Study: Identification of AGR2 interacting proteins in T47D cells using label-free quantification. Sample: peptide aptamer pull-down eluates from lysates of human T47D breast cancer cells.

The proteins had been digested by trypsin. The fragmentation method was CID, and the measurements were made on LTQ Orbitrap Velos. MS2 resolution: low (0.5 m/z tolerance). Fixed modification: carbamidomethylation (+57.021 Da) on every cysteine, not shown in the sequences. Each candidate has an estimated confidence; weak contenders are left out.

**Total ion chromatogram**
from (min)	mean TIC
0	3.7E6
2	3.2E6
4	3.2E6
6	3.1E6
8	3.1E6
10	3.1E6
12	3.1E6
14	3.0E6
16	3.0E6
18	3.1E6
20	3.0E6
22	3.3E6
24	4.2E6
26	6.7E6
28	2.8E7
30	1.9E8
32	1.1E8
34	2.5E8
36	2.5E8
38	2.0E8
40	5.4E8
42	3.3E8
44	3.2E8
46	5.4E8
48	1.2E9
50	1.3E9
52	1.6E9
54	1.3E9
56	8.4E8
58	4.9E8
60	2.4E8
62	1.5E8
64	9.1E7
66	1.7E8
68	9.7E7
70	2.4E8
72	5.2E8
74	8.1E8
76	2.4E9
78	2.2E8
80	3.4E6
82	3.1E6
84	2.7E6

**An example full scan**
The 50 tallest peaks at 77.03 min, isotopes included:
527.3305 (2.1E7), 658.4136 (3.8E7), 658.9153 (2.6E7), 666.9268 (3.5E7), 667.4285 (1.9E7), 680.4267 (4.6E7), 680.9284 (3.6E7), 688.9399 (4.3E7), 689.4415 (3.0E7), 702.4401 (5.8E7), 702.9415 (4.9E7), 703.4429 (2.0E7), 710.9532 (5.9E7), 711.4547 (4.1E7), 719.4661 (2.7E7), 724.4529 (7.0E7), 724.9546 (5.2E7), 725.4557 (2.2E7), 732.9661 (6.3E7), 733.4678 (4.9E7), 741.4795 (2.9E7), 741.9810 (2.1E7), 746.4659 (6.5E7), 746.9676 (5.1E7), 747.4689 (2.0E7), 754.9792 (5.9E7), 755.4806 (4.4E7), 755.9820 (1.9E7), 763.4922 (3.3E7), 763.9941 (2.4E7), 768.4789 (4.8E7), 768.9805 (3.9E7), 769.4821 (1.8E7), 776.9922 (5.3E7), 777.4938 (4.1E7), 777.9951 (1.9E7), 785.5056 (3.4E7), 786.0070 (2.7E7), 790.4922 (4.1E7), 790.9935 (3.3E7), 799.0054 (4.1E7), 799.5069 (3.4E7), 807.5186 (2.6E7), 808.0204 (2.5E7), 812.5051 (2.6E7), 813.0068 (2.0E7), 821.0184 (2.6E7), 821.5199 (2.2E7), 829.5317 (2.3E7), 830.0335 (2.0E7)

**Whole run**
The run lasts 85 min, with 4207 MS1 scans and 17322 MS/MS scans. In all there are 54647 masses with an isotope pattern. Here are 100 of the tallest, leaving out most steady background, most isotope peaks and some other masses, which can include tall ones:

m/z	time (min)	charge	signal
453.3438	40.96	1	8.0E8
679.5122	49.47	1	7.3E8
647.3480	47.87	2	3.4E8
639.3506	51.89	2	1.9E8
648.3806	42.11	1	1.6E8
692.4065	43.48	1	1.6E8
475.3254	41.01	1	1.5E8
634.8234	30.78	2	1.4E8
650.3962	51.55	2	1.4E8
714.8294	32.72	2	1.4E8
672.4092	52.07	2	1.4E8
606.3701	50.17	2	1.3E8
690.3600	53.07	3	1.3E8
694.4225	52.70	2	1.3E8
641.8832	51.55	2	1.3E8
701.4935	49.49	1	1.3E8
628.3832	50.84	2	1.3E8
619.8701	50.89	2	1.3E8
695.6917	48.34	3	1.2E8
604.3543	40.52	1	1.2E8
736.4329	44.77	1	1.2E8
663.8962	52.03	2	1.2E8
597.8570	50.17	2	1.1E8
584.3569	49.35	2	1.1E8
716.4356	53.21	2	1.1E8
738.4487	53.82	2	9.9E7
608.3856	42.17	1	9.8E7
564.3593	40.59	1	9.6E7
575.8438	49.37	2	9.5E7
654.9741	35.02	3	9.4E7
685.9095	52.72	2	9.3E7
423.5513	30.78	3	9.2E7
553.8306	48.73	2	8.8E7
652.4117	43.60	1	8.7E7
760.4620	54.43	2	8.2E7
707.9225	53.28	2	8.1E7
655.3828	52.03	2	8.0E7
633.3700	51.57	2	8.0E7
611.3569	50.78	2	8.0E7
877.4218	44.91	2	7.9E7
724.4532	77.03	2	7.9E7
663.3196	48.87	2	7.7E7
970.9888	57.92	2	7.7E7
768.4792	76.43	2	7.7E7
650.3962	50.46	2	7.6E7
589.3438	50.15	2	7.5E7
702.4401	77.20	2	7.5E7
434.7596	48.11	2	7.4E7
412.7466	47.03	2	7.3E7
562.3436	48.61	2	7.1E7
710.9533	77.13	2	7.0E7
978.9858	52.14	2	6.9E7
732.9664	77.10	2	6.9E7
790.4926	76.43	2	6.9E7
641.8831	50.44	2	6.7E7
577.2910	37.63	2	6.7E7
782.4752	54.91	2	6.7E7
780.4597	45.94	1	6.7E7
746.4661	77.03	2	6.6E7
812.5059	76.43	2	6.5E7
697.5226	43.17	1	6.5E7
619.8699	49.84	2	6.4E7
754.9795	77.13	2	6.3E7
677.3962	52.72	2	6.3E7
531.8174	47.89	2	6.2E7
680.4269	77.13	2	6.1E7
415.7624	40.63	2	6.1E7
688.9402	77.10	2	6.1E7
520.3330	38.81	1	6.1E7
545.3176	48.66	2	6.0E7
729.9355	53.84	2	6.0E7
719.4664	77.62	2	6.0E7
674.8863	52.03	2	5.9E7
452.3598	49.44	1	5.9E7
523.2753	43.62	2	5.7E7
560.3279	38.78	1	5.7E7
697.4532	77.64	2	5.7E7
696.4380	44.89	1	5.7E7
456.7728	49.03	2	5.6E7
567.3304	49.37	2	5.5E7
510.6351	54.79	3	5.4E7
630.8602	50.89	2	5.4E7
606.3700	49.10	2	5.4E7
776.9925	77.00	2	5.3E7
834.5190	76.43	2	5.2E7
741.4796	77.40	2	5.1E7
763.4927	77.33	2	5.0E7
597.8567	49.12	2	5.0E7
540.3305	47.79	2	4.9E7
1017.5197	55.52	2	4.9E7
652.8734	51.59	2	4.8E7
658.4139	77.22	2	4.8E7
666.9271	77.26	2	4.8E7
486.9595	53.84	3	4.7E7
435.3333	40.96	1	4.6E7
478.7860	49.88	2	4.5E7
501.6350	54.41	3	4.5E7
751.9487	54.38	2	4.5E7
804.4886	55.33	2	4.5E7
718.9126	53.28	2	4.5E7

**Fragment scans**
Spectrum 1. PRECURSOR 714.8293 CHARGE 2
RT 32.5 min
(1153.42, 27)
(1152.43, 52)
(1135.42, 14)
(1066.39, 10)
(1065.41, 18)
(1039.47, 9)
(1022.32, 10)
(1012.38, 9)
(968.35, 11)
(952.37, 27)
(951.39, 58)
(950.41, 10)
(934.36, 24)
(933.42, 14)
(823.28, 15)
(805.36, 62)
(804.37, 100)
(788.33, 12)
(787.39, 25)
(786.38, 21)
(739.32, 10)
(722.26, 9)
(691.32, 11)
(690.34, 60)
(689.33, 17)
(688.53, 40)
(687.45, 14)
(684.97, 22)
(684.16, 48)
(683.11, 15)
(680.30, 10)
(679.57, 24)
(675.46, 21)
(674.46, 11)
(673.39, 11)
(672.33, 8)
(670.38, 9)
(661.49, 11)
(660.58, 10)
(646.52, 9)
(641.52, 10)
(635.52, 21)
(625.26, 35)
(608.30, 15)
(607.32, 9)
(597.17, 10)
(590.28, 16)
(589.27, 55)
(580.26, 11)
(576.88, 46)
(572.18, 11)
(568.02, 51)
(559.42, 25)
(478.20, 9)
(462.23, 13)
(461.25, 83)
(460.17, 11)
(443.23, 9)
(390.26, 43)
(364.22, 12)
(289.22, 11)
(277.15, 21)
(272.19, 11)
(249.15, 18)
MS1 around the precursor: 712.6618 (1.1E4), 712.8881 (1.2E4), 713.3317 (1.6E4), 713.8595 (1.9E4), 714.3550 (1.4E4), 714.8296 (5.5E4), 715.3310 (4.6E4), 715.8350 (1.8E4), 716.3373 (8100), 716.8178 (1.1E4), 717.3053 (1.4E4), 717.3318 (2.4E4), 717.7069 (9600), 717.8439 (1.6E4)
Proposed peptide: FESNFNTQATNR, 0.99
Source protein: Lysozyme C (LYZ, P00698, Gallus gallus), a common contaminant
Fragment annotation:
* 249.15 = a2
* 277.15 = b2
* 289.22 = y2
* 364.22 = b3
* 390.26 = y3
* 443.23 = y4-H2O
* 460.17 = b4-H2O
* 461.25 = y4
* 462.23 = y4 isotope
* 478.20 = b4
* 576.88 = y10 2+
* 589.27 = y5
* 590.28 = y5 isotope
* 597.17 = a5
* 607.32 = b5-H2O
* 608.30 = b5-NH3
* 625.26 = b5
* 641.52 = y11 2+
* 672.33 = y6-H2O
* 690.34 = y6
* 691.32 = y6 isotope
* 722.26 = b6-NH3
* 739.32 = b6
* 786.38 = y7-H2O
* 787.39 = y7-NH3
* 788.33 = y7-NH3 isotope
* 804.37 = y7
* 805.36 = y7 isotope
* 823.28 = b7-NH3
* 933.42 = y8-H2O
* 950.41 = b8-H2O
* 951.39 = y8
* 952.37 = y8 isotope
* 968.35 = b8
* 1022.32 = b9-NH3
* 1039.47 = b9
* 1065.41 = y9
* 1066.39 = y9 isotope
* 1152.43 = y10
* 1153.42 = y10 isotope

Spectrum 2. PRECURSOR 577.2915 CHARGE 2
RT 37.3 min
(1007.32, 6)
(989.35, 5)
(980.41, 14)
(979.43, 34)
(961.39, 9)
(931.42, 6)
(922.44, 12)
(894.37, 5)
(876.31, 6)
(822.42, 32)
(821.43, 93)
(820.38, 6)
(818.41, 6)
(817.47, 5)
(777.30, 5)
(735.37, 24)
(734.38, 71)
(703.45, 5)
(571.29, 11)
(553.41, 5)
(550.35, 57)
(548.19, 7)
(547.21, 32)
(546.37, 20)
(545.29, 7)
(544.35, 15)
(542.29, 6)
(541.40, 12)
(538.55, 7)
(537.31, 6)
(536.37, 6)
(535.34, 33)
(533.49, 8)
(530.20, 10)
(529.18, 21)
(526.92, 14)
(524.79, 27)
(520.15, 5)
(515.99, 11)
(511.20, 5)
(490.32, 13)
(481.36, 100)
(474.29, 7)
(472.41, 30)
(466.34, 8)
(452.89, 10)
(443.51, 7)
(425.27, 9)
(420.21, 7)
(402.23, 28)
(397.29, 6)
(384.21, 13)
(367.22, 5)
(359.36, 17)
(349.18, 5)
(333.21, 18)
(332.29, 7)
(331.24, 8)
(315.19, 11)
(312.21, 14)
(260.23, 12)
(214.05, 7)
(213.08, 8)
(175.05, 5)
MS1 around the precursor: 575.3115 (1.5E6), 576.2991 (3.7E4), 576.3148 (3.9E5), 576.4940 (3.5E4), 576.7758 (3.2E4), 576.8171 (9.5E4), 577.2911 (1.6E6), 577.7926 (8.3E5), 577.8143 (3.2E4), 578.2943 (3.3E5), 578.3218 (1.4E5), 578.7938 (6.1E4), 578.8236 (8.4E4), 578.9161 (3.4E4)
Proposed peptide: SSGTSYPDVLK, 0.99
Source protein: Serine protease 1 (PRSS1, P00760, Bos taurus), a common contaminant
Fragment annotation:
* 175.05 = b2
* 260.23 = y2
* 315.19 = b4-H2O
* 333.21 = b4
* 359.36 = y3
* 402.23 = b5-H2O or y7-H2O 2+
* 420.21 = b5
* 452.89 = y8-H2O 2+
* 474.29 = y4
* 481.36 = y9-H2O 2+
* 490.32 = y9 2+
* 524.79 = y10-H2O 2+
* 553.41 = y5-H2O
* 571.29 = y5
* 734.38 = y6
* 735.37 = y6 isotope
* 777.30 = b8-H2O
* 821.43 = y7
* 822.42 = y7 isotope
* 876.31 = b9-H2O
* 894.37 = b9
* 922.44 = y8
* 961.39 = y9-H2O
* 979.43 = y9
* 980.41 = y9 isotope
* 989.35 = b10-H2O
* 1007.32 = b10

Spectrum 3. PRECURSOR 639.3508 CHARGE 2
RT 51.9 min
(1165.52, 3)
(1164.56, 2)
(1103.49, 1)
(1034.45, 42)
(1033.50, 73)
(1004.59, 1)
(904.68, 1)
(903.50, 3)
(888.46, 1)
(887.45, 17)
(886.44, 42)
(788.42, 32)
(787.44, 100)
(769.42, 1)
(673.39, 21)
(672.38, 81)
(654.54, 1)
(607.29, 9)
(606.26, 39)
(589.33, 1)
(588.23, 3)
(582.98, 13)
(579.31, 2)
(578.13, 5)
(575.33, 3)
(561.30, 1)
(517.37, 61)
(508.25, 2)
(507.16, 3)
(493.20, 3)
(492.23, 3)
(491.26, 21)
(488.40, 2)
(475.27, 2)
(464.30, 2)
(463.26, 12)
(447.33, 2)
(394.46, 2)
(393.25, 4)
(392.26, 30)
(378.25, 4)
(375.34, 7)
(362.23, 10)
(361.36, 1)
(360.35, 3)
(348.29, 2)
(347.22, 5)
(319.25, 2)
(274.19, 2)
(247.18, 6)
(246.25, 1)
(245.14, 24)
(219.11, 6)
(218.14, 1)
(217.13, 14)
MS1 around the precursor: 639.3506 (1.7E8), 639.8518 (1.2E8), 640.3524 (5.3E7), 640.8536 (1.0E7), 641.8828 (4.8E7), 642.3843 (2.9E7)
Proposed peptide: IMFVDPSLTVR, 0.99
Source protein: Anterior gradient protein 2 homolog (AGR2, O95994) (or a close relative)
Fragment annotation:
* 217.13 = a2
* 245.14 = b2
* 274.19 = y2
* 375.34 = y3
* 392.26 = b3
* 393.25 = b3 isotope
* 463.26 = a4
* 491.26 = b4
* 492.23 = b4 isotope
* 517.37 = y9 2+
* 575.33 = y5
* 582.98 = y10 2+
* 588.23 = b5-H2O
* 589.33 = b5-H2O isotope
* 606.26 = b5
* 607.29 = b5 isotope
* 672.38 = y6
* 673.39 = y6 isotope
* 769.42 = y7-H2O
* 787.44 = y7
* 788.42 = y7 isotope
* 886.44 = y8
* 887.45 = y8 isotope
* 903.50 = b8
* 904.68 = b8 isotope
* 1033.50 = y9
* 1034.45 = y9 isotope

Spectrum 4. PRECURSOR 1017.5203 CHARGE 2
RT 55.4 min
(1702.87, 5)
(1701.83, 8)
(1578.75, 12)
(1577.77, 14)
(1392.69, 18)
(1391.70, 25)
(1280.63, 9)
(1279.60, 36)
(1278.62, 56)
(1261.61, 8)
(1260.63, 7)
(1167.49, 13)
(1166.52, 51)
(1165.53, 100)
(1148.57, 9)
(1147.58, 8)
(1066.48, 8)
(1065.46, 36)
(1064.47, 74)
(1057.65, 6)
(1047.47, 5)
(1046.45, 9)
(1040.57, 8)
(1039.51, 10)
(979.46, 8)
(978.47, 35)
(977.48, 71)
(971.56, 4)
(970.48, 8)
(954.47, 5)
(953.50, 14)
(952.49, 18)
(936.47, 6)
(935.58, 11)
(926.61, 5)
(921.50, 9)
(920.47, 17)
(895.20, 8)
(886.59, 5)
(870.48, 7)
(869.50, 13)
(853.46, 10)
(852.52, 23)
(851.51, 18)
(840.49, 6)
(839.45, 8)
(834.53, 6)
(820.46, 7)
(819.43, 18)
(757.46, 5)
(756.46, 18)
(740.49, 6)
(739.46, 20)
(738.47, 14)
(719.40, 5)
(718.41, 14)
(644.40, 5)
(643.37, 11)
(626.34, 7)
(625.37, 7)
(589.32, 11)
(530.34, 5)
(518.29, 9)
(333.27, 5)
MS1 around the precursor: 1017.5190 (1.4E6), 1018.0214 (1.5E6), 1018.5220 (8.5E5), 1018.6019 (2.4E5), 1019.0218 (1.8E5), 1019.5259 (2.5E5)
Proposed peptide: INTQWLLTSGTTEANAWK, 0.99
Source protein: Streptavidin (P22629, Streptomyces avidinii), a common contaminant
Fragment annotation:
* 333.27 = y2
* 518.29 = y4
* 589.32 = y5
* 625.37 = b5-H2O
* 626.34 = b5-NH3
* 643.37 = b5
* 644.40 = b5 isotope
* 718.41 = y6
* 719.40 = y6 isotope
* 738.47 = b6-H2O
* 739.46 = b6-NH3
* 740.49 = b6-NH3 isotope
* 756.46 = b6
* 757.46 = b6 isotope
* 819.43 = y7
* 820.46 = y7 isotope
* 851.51 = b7-H2O
* 852.52 = b7-NH3
* 869.50 = b7
* 870.48 = b7 isotope
* 895.20 = y16-H2O 2+
* 920.47 = y8
* 921.50 = y8 isotope
* 952.49 = b8-H2O
* 970.48 = b8
* 971.56 = b8 isotope
* 977.48 = y9
* 978.47 = y9 isotope
* 1039.51 = b9-H2O
* 1046.45 = y10-H2O
* 1057.65 = b9
* 1064.47 = y10
* 1065.46 = y10 isotope
* 1147.58 = y11-H2O
* 1148.57 = y11-NH3
* 1165.53 = y11
* 1166.52 = y11 isotope
* 1260.63 = y12-H2O
* 1261.61 = y12-NH3
* 1278.62 = y12
* 1279.60 = y12 isotope
* 1391.70 = y13
* 1392.69 = y13 isotope
* 1577.77 = y14
* 1578.75 = y14 isotope
* 1701.83 = b16
* 1702.87 = b16 isotope

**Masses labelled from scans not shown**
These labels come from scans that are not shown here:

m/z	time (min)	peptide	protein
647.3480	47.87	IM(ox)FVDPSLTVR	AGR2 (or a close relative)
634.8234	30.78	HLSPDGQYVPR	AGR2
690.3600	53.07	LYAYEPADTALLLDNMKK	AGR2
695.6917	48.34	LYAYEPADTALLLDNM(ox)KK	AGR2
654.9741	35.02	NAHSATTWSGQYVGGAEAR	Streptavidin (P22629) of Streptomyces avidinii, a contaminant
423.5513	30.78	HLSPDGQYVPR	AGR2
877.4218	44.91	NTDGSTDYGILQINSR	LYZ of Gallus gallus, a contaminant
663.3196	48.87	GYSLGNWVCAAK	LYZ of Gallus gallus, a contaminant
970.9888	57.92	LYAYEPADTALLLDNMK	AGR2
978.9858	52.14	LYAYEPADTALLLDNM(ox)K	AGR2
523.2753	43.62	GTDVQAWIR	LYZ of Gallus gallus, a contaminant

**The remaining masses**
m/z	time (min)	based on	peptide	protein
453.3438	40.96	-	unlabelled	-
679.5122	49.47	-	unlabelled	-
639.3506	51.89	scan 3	IMFVDPSLTVR	AGR2 (or a close relative)
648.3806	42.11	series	probably a PEG-type polymer or detergent, in a series with steps of C2H4O	-
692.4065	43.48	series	probably a PEG-type polymer or detergent, in a series with steps of C2H4O	-
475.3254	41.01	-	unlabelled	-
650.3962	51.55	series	probably a PEG-type polymer or detergent, in a series with steps of C2H4O	-
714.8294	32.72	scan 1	FESNFNTQATNR	LYZ of Gallus gallus, a contaminant
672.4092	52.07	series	probably a PEG-type polymer or detergent, in a series with steps of C2H4O	-
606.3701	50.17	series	probably a PEG-type polymer or detergent, in a series with steps of C2H4O	-
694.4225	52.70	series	probably a PEG-type polymer or detergent, in a series with steps of C2H4O	-
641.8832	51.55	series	probably a PEG-type polymer or detergent, in a series with steps of C2H4O	-
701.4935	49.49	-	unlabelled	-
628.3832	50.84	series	probably a PEG-type polymer or detergent, in a series with steps of C2H4O	-
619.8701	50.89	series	probably a PEG-type polymer or detergent, in a series with steps of C2H4O	-
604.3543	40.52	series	probably a PEG-type polymer or detergent, in a series with steps of C2H4O	-
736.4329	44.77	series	probably a PEG-type polymer or detergent, in a series with steps of C2H4O	-
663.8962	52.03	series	probably a PEG-type polymer or detergent, in a series with steps of C2H4O	-
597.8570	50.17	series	probably a PEG-type polymer or detergent, in a series with steps of C2H4O	-
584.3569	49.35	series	probably a PEG-type polymer or detergent, in a series with steps of C2H4O	-
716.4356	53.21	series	probably a PEG-type polymer or detergent, in a series with steps of C2H4O	-
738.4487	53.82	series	probably a PEG-type polymer or detergent, in a series with steps of C2H4O	-
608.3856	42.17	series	probably a PEG-type polymer or detergent, in a series with steps of C2H4O	-
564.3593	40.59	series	probably a PEG-type polymer or detergent, in a series with steps of C2H4O	-
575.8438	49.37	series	probably a PEG-type polymer or detergent, in a series with steps of C2H4O	-
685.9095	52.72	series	probably a PEG-type polymer or detergent, in a series with steps of C2H4O	-
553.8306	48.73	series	probably a PEG-type polymer or detergent, in a series with steps of C2H4O	-
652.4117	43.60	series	probably a PEG-type polymer or detergent, in a series with steps of C2H4O	-
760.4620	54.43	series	probably a PEG-type polymer or detergent, in a series with steps of C2H4O	-
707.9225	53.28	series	probably a PEG-type polymer or detergent, in a series with steps of C2H4O	-
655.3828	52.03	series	probably a PEG-type polymer or detergent, in a series with steps of C2H4O	-
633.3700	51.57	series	probably a PEG-type polymer or detergent, in a series with steps of C2H4O	-
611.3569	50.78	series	probably a PEG-type polymer or detergent, in a series with steps of C2H4O	-
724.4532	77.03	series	probably a PEG-type polymer or detergent, in a series with steps of C2H4O	-
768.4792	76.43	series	probably a PEG-type polymer or detergent, in a series with steps of C2H4O	-
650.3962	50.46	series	probably a PEG-type polymer or detergent, in a series with steps of C2H4O	-
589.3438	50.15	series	probably a PEG-type polymer or detergent, in a series with steps of C2H4O	-
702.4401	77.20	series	probably a PEG-type polymer or detergent, in a series with steps of C2H4O	-
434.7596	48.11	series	probably a PEG-type polymer or detergent, in a series with steps of C2H4O	-
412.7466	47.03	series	probably a PEG-type polymer or detergent, in a series with steps of C2H4O	-
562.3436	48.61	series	probably a PEG-type polymer or detergent, in a series with steps of C2H4O	-
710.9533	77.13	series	probably a PEG-type polymer or detergent, in a series with steps of C2H4O	-
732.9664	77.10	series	probably a PEG-type polymer or detergent, in a series with steps of C2H4O	-
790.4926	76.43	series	probably a PEG-type polymer or detergent, in a series with steps of C2H4O	-
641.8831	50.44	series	probably a PEG-type polymer or detergent, in a series with steps of C2H4O	-
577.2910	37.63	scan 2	SSGTSYPDVLK	PRSS1 of Bos taurus, a contaminant
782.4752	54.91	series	probably a PEG-type polymer or detergent, in a series with steps of C2H4O	-
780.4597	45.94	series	probably a PEG-type polymer or detergent, in a series with steps of C2H4O	-
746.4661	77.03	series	probably a PEG-type polymer or detergent, in a series with steps of C2H4O	-
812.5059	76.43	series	probably a PEG-type polymer or detergent, in a series with steps of C2H4O	-
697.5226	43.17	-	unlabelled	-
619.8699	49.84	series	probably a PEG-type polymer or detergent, in a series with steps of C2H4O	-
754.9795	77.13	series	probably a PEG-type polymer or detergent, in a series with steps of C2H4O	-
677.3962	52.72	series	probably a PEG-type polymer or detergent, in a series with steps of C2H4O	-
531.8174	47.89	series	probably a PEG-type polymer or detergent, in a series with steps of C2H4O	-
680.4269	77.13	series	probably a PEG-type polymer or detergent, in a series with steps of C2H4O	-
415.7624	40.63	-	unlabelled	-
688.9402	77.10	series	probably a PEG-type polymer or detergent, in a series with steps of C2H4O	-
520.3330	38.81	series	probably a PEG-type polymer or detergent, in a series with steps of C2H4O	-
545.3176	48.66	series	probably a PEG-type polymer or detergent, in a series with steps of C2H4O	-
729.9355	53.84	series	probably a PEG-type polymer or detergent, in a series with steps of C2H4O	-
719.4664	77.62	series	probably a PEG-type polymer or detergent, in a series with steps of C2H4O	-
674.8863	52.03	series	probably a PEG-type polymer or detergent, in a series with steps of C2H4O	-
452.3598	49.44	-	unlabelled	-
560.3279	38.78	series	probably a PEG-type polymer or detergent, in a series with steps of C2H4O	-
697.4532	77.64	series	probably a PEG-type polymer or detergent, in a series with steps of C2H4O	-
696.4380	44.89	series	probably a PEG-type polymer or detergent, in a series with steps of C2H4O	-
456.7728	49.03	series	probably a PEG-type polymer or detergent, in a series with steps of C2H4O	-
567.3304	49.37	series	probably a PEG-type polymer or detergent, in a series with steps of C2H4O	-
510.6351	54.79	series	probably a PEG-type polymer or detergent, in a series with steps of C2H4O	-
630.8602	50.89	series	probably a PEG-type polymer or detergent, in a series with steps of C2H4O	-
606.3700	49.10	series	probably a PEG-type polymer or detergent, in a series with steps of C2H4O	-
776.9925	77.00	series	probably a PEG-type polymer or detergent, in a series with steps of C2H4O	-
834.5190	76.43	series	probably a PEG-type polymer or detergent, in a series with steps of C2H4O	-
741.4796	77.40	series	probably a PEG-type polymer or detergent, in a series with steps of C2H4O	-
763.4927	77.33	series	probably a PEG-type polymer or detergent, in a series with steps of C2H4O	-
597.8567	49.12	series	probably a PEG-type polymer or detergent, in a series with steps of C2H4O	-
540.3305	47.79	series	probably a PEG-type polymer or detergent, in a series with steps of C2H4O	-
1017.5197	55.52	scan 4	INTQWLLTSGTTEANAWK	Streptavidin (P22629) of Streptomyces avidinii, a contaminant
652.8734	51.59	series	probably a PEG-type polymer or detergent, in a series with steps of C2H4O	-
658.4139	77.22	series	probably a PEG-type polymer or detergent, in a series with steps of C2H4O	-
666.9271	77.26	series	probably a PEG-type polymer or detergent, in a series with steps of C2H4O	-
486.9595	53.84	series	probably a PEG-type polymer or detergent, in a series with steps of C2H4O	-
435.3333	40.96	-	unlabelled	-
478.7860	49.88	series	probably a PEG-type polymer or detergent, in a series with steps of C2H4O	-
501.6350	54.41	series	probably a PEG-type polymer or detergent, in a series with steps of C2H4O	-
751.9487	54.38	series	probably a PEG-type polymer or detergent, in a series with steps of C2H4O	-
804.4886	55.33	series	probably a PEG-type polymer or detergent, in a series with steps of C2H4O	-
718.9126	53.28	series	probably a PEG-type polymer or detergent, in a series with steps of C2H4O	-

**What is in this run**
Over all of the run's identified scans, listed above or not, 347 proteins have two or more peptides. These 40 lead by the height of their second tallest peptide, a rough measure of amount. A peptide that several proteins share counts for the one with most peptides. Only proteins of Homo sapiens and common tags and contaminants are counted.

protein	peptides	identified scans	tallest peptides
Anterior gradient protein 2 homolog (AGR2, O95994)	33	171	3.4E8 1.4E8 1.3E8
Lysozyme C (LYZ, P00698, Gallus gallus), a common contaminant	19	79	1.4E8 7.9E7 7.7E7
Streptavidin (P22629, Streptomyces avidinii), a common contaminant	14	45	9.4E7 4.9E7 1.7E7
Serine protease 1 (PRSS1, P00760, Bos taurus), a common contaminant	10	39	6.7E7 3.5E7 3.1E7
Actin, cytoplasmic 2 (ACTG1, P63261)	21	60	3.4E7 2.6E7 1.9E7
Histone H4 (H4C1, P62805)	7	9	2.7E7 2.4E7 9.4E6
ATP synthase F(1) complex subunit alpha, mitochondrial (ATP5F1A, P25705)	29	51	2.3E7 1.6E7 1.5E7
Histone H2B type 1-D (H2BC5, P58876) (or a close relative)	7	19	4.1E7 1.2E7 6.5E6
Endoplasmic reticulum chaperone BiP (HSPA5, P11021)	29	51	1.1E7 8.4E6 6.4E6
Histone H2A type 1-A (H2AC1, Q96QV6) (or a close relative)	4	12	2.4E7 7.4E6 7.4E5
Keratin, type I cytoskeletal 10 (KRT10, P13645), a common contaminant	24	35	7.2E6 6.6E6 6.3E6
Anterior gradient protein 3 (AGR3, Q8TD06)	12	28	7.4E6 6.5E6 1.9E6
Keratin, type II cytoskeletal 1 (KRT1, P04264), a common contaminant	25	39	1.1E7 6.3E6 6.1E6
ATP synthase F(1) complex subunit beta, mitochondrial (ATP5F1B, P06576)	20	53	7.1E6 5.9E6 5.5E6
Tubulin alpha-1B chain (TUBA1B, P68363) (or a close relative)	15	27	5.8E6 5.4E6 5.1E6
Heat shock protein HSP 90-alpha (HSP90AA1, P07900)	22	37	5.1E6 4.5E6 2.6E6
Stress-70 protein, mitochondrial (HSPA9, P38646)	21	36	5.6E6 4.5E6 3.9E6
Heat shock protein beta-1 (HSPB1, P04792)	6	9	6.0E6 4.5E6 2.8E6
Endoplasmin (HSP90B1, P14625)	26	33	4.8E6 4.2E6 2.7E6
Keratin, type I cytoskeletal 9 (KRT9, P35527), a common contaminant	19	32	3.4E6 3.3E6 1.7E6
ADP/ATP translocase 2 (SLC25A5, P05141)	9	14	6.0E6 3.2E6 3.1E6
Histone H1.4 (H1-4, P10412)	7	14	5.0E6 3.2E6 2.5E6
Tubulin beta chain (TUBB, P07437)	16	30	3.2E6 3.1E6 2.5E6
Methylcrotonoyl-CoA carboxylase beta chain, mitochondrial (MCCC2, Q9HCC0)	23	41	5.7E6 3.0E6 2.5E6
Heat shock cognate 71 kDa protein (HSPA8, P11142)	18	37	7.2E6 2.8E6 2.0E6
Isocitrate dehydrogenase [NADP], mitochondrial (IDH2, P48735)	14	34	3.5E6 2.8E6 2.8E6
Elongation factor Tu, mitochondrial (TUFM, P49411)	14	20	5.1E6 2.7E6 1.3E6
Solute carrier family 25 member 3 (SLC25A3, Q00325)	8	17	9.3E6 2.7E6 1.5E6
Keratin, type II cytoskeletal 2 epidermal (KRT2, P35908), a common contaminant	12	15	4.0E6 2.7E6 2.1E6
Keratin, type I cytoskeletal 19 (KRT19, P08727)	15	19	3.2E6 2.6E6 2.0E6
Cathepsin D (CTSD, P07339)	9	18	2.6E6 2.5E6 1.9E6
Non-selective voltage-gated ion channel VDAC2 (VDAC2, P45880)	11	12	2.5E6 2.2E6 1.2E6
Cytochrome b-c1 complex subunit 2, mitochondrial (UQCRC2, P22695)	10	22	2.8E6 2.1E6 1.5E6
Peptidyl-prolyl cis-trans isomerase B (PPIB, P23284)	8	10	3.5E6 2.1E6 1.6E6
ADP-ribosylation factor 1 (ARF1, P84077) (or a close relative)	6	10	2.2E6 2.1E6 1.3E6
Ras-related protein Rab-1B (RAB1B, Q9H0U4) (or a close relative)	3	5	4.1E6 2.1E6 6.2E5
Neutral alpha-glucosidase AB (GANAB, Q14697)	15	22	2.1E6 2.0E6 1.7E6
60 kDa heat shock protein, mitochondrial (HSPD1, P10809)	16	18	2.2E6 2.0E6 1.6E6
Trifunctional enzyme subunit beta, mitochondrial (HADHB, P55084)	10	10	2.6E6 2.0E6 1.9E6
Glutamate dehydrogenase 1, mitochondrial (GLUD1, P00367)	19	32	2.8E6 1.9E6 1.6E6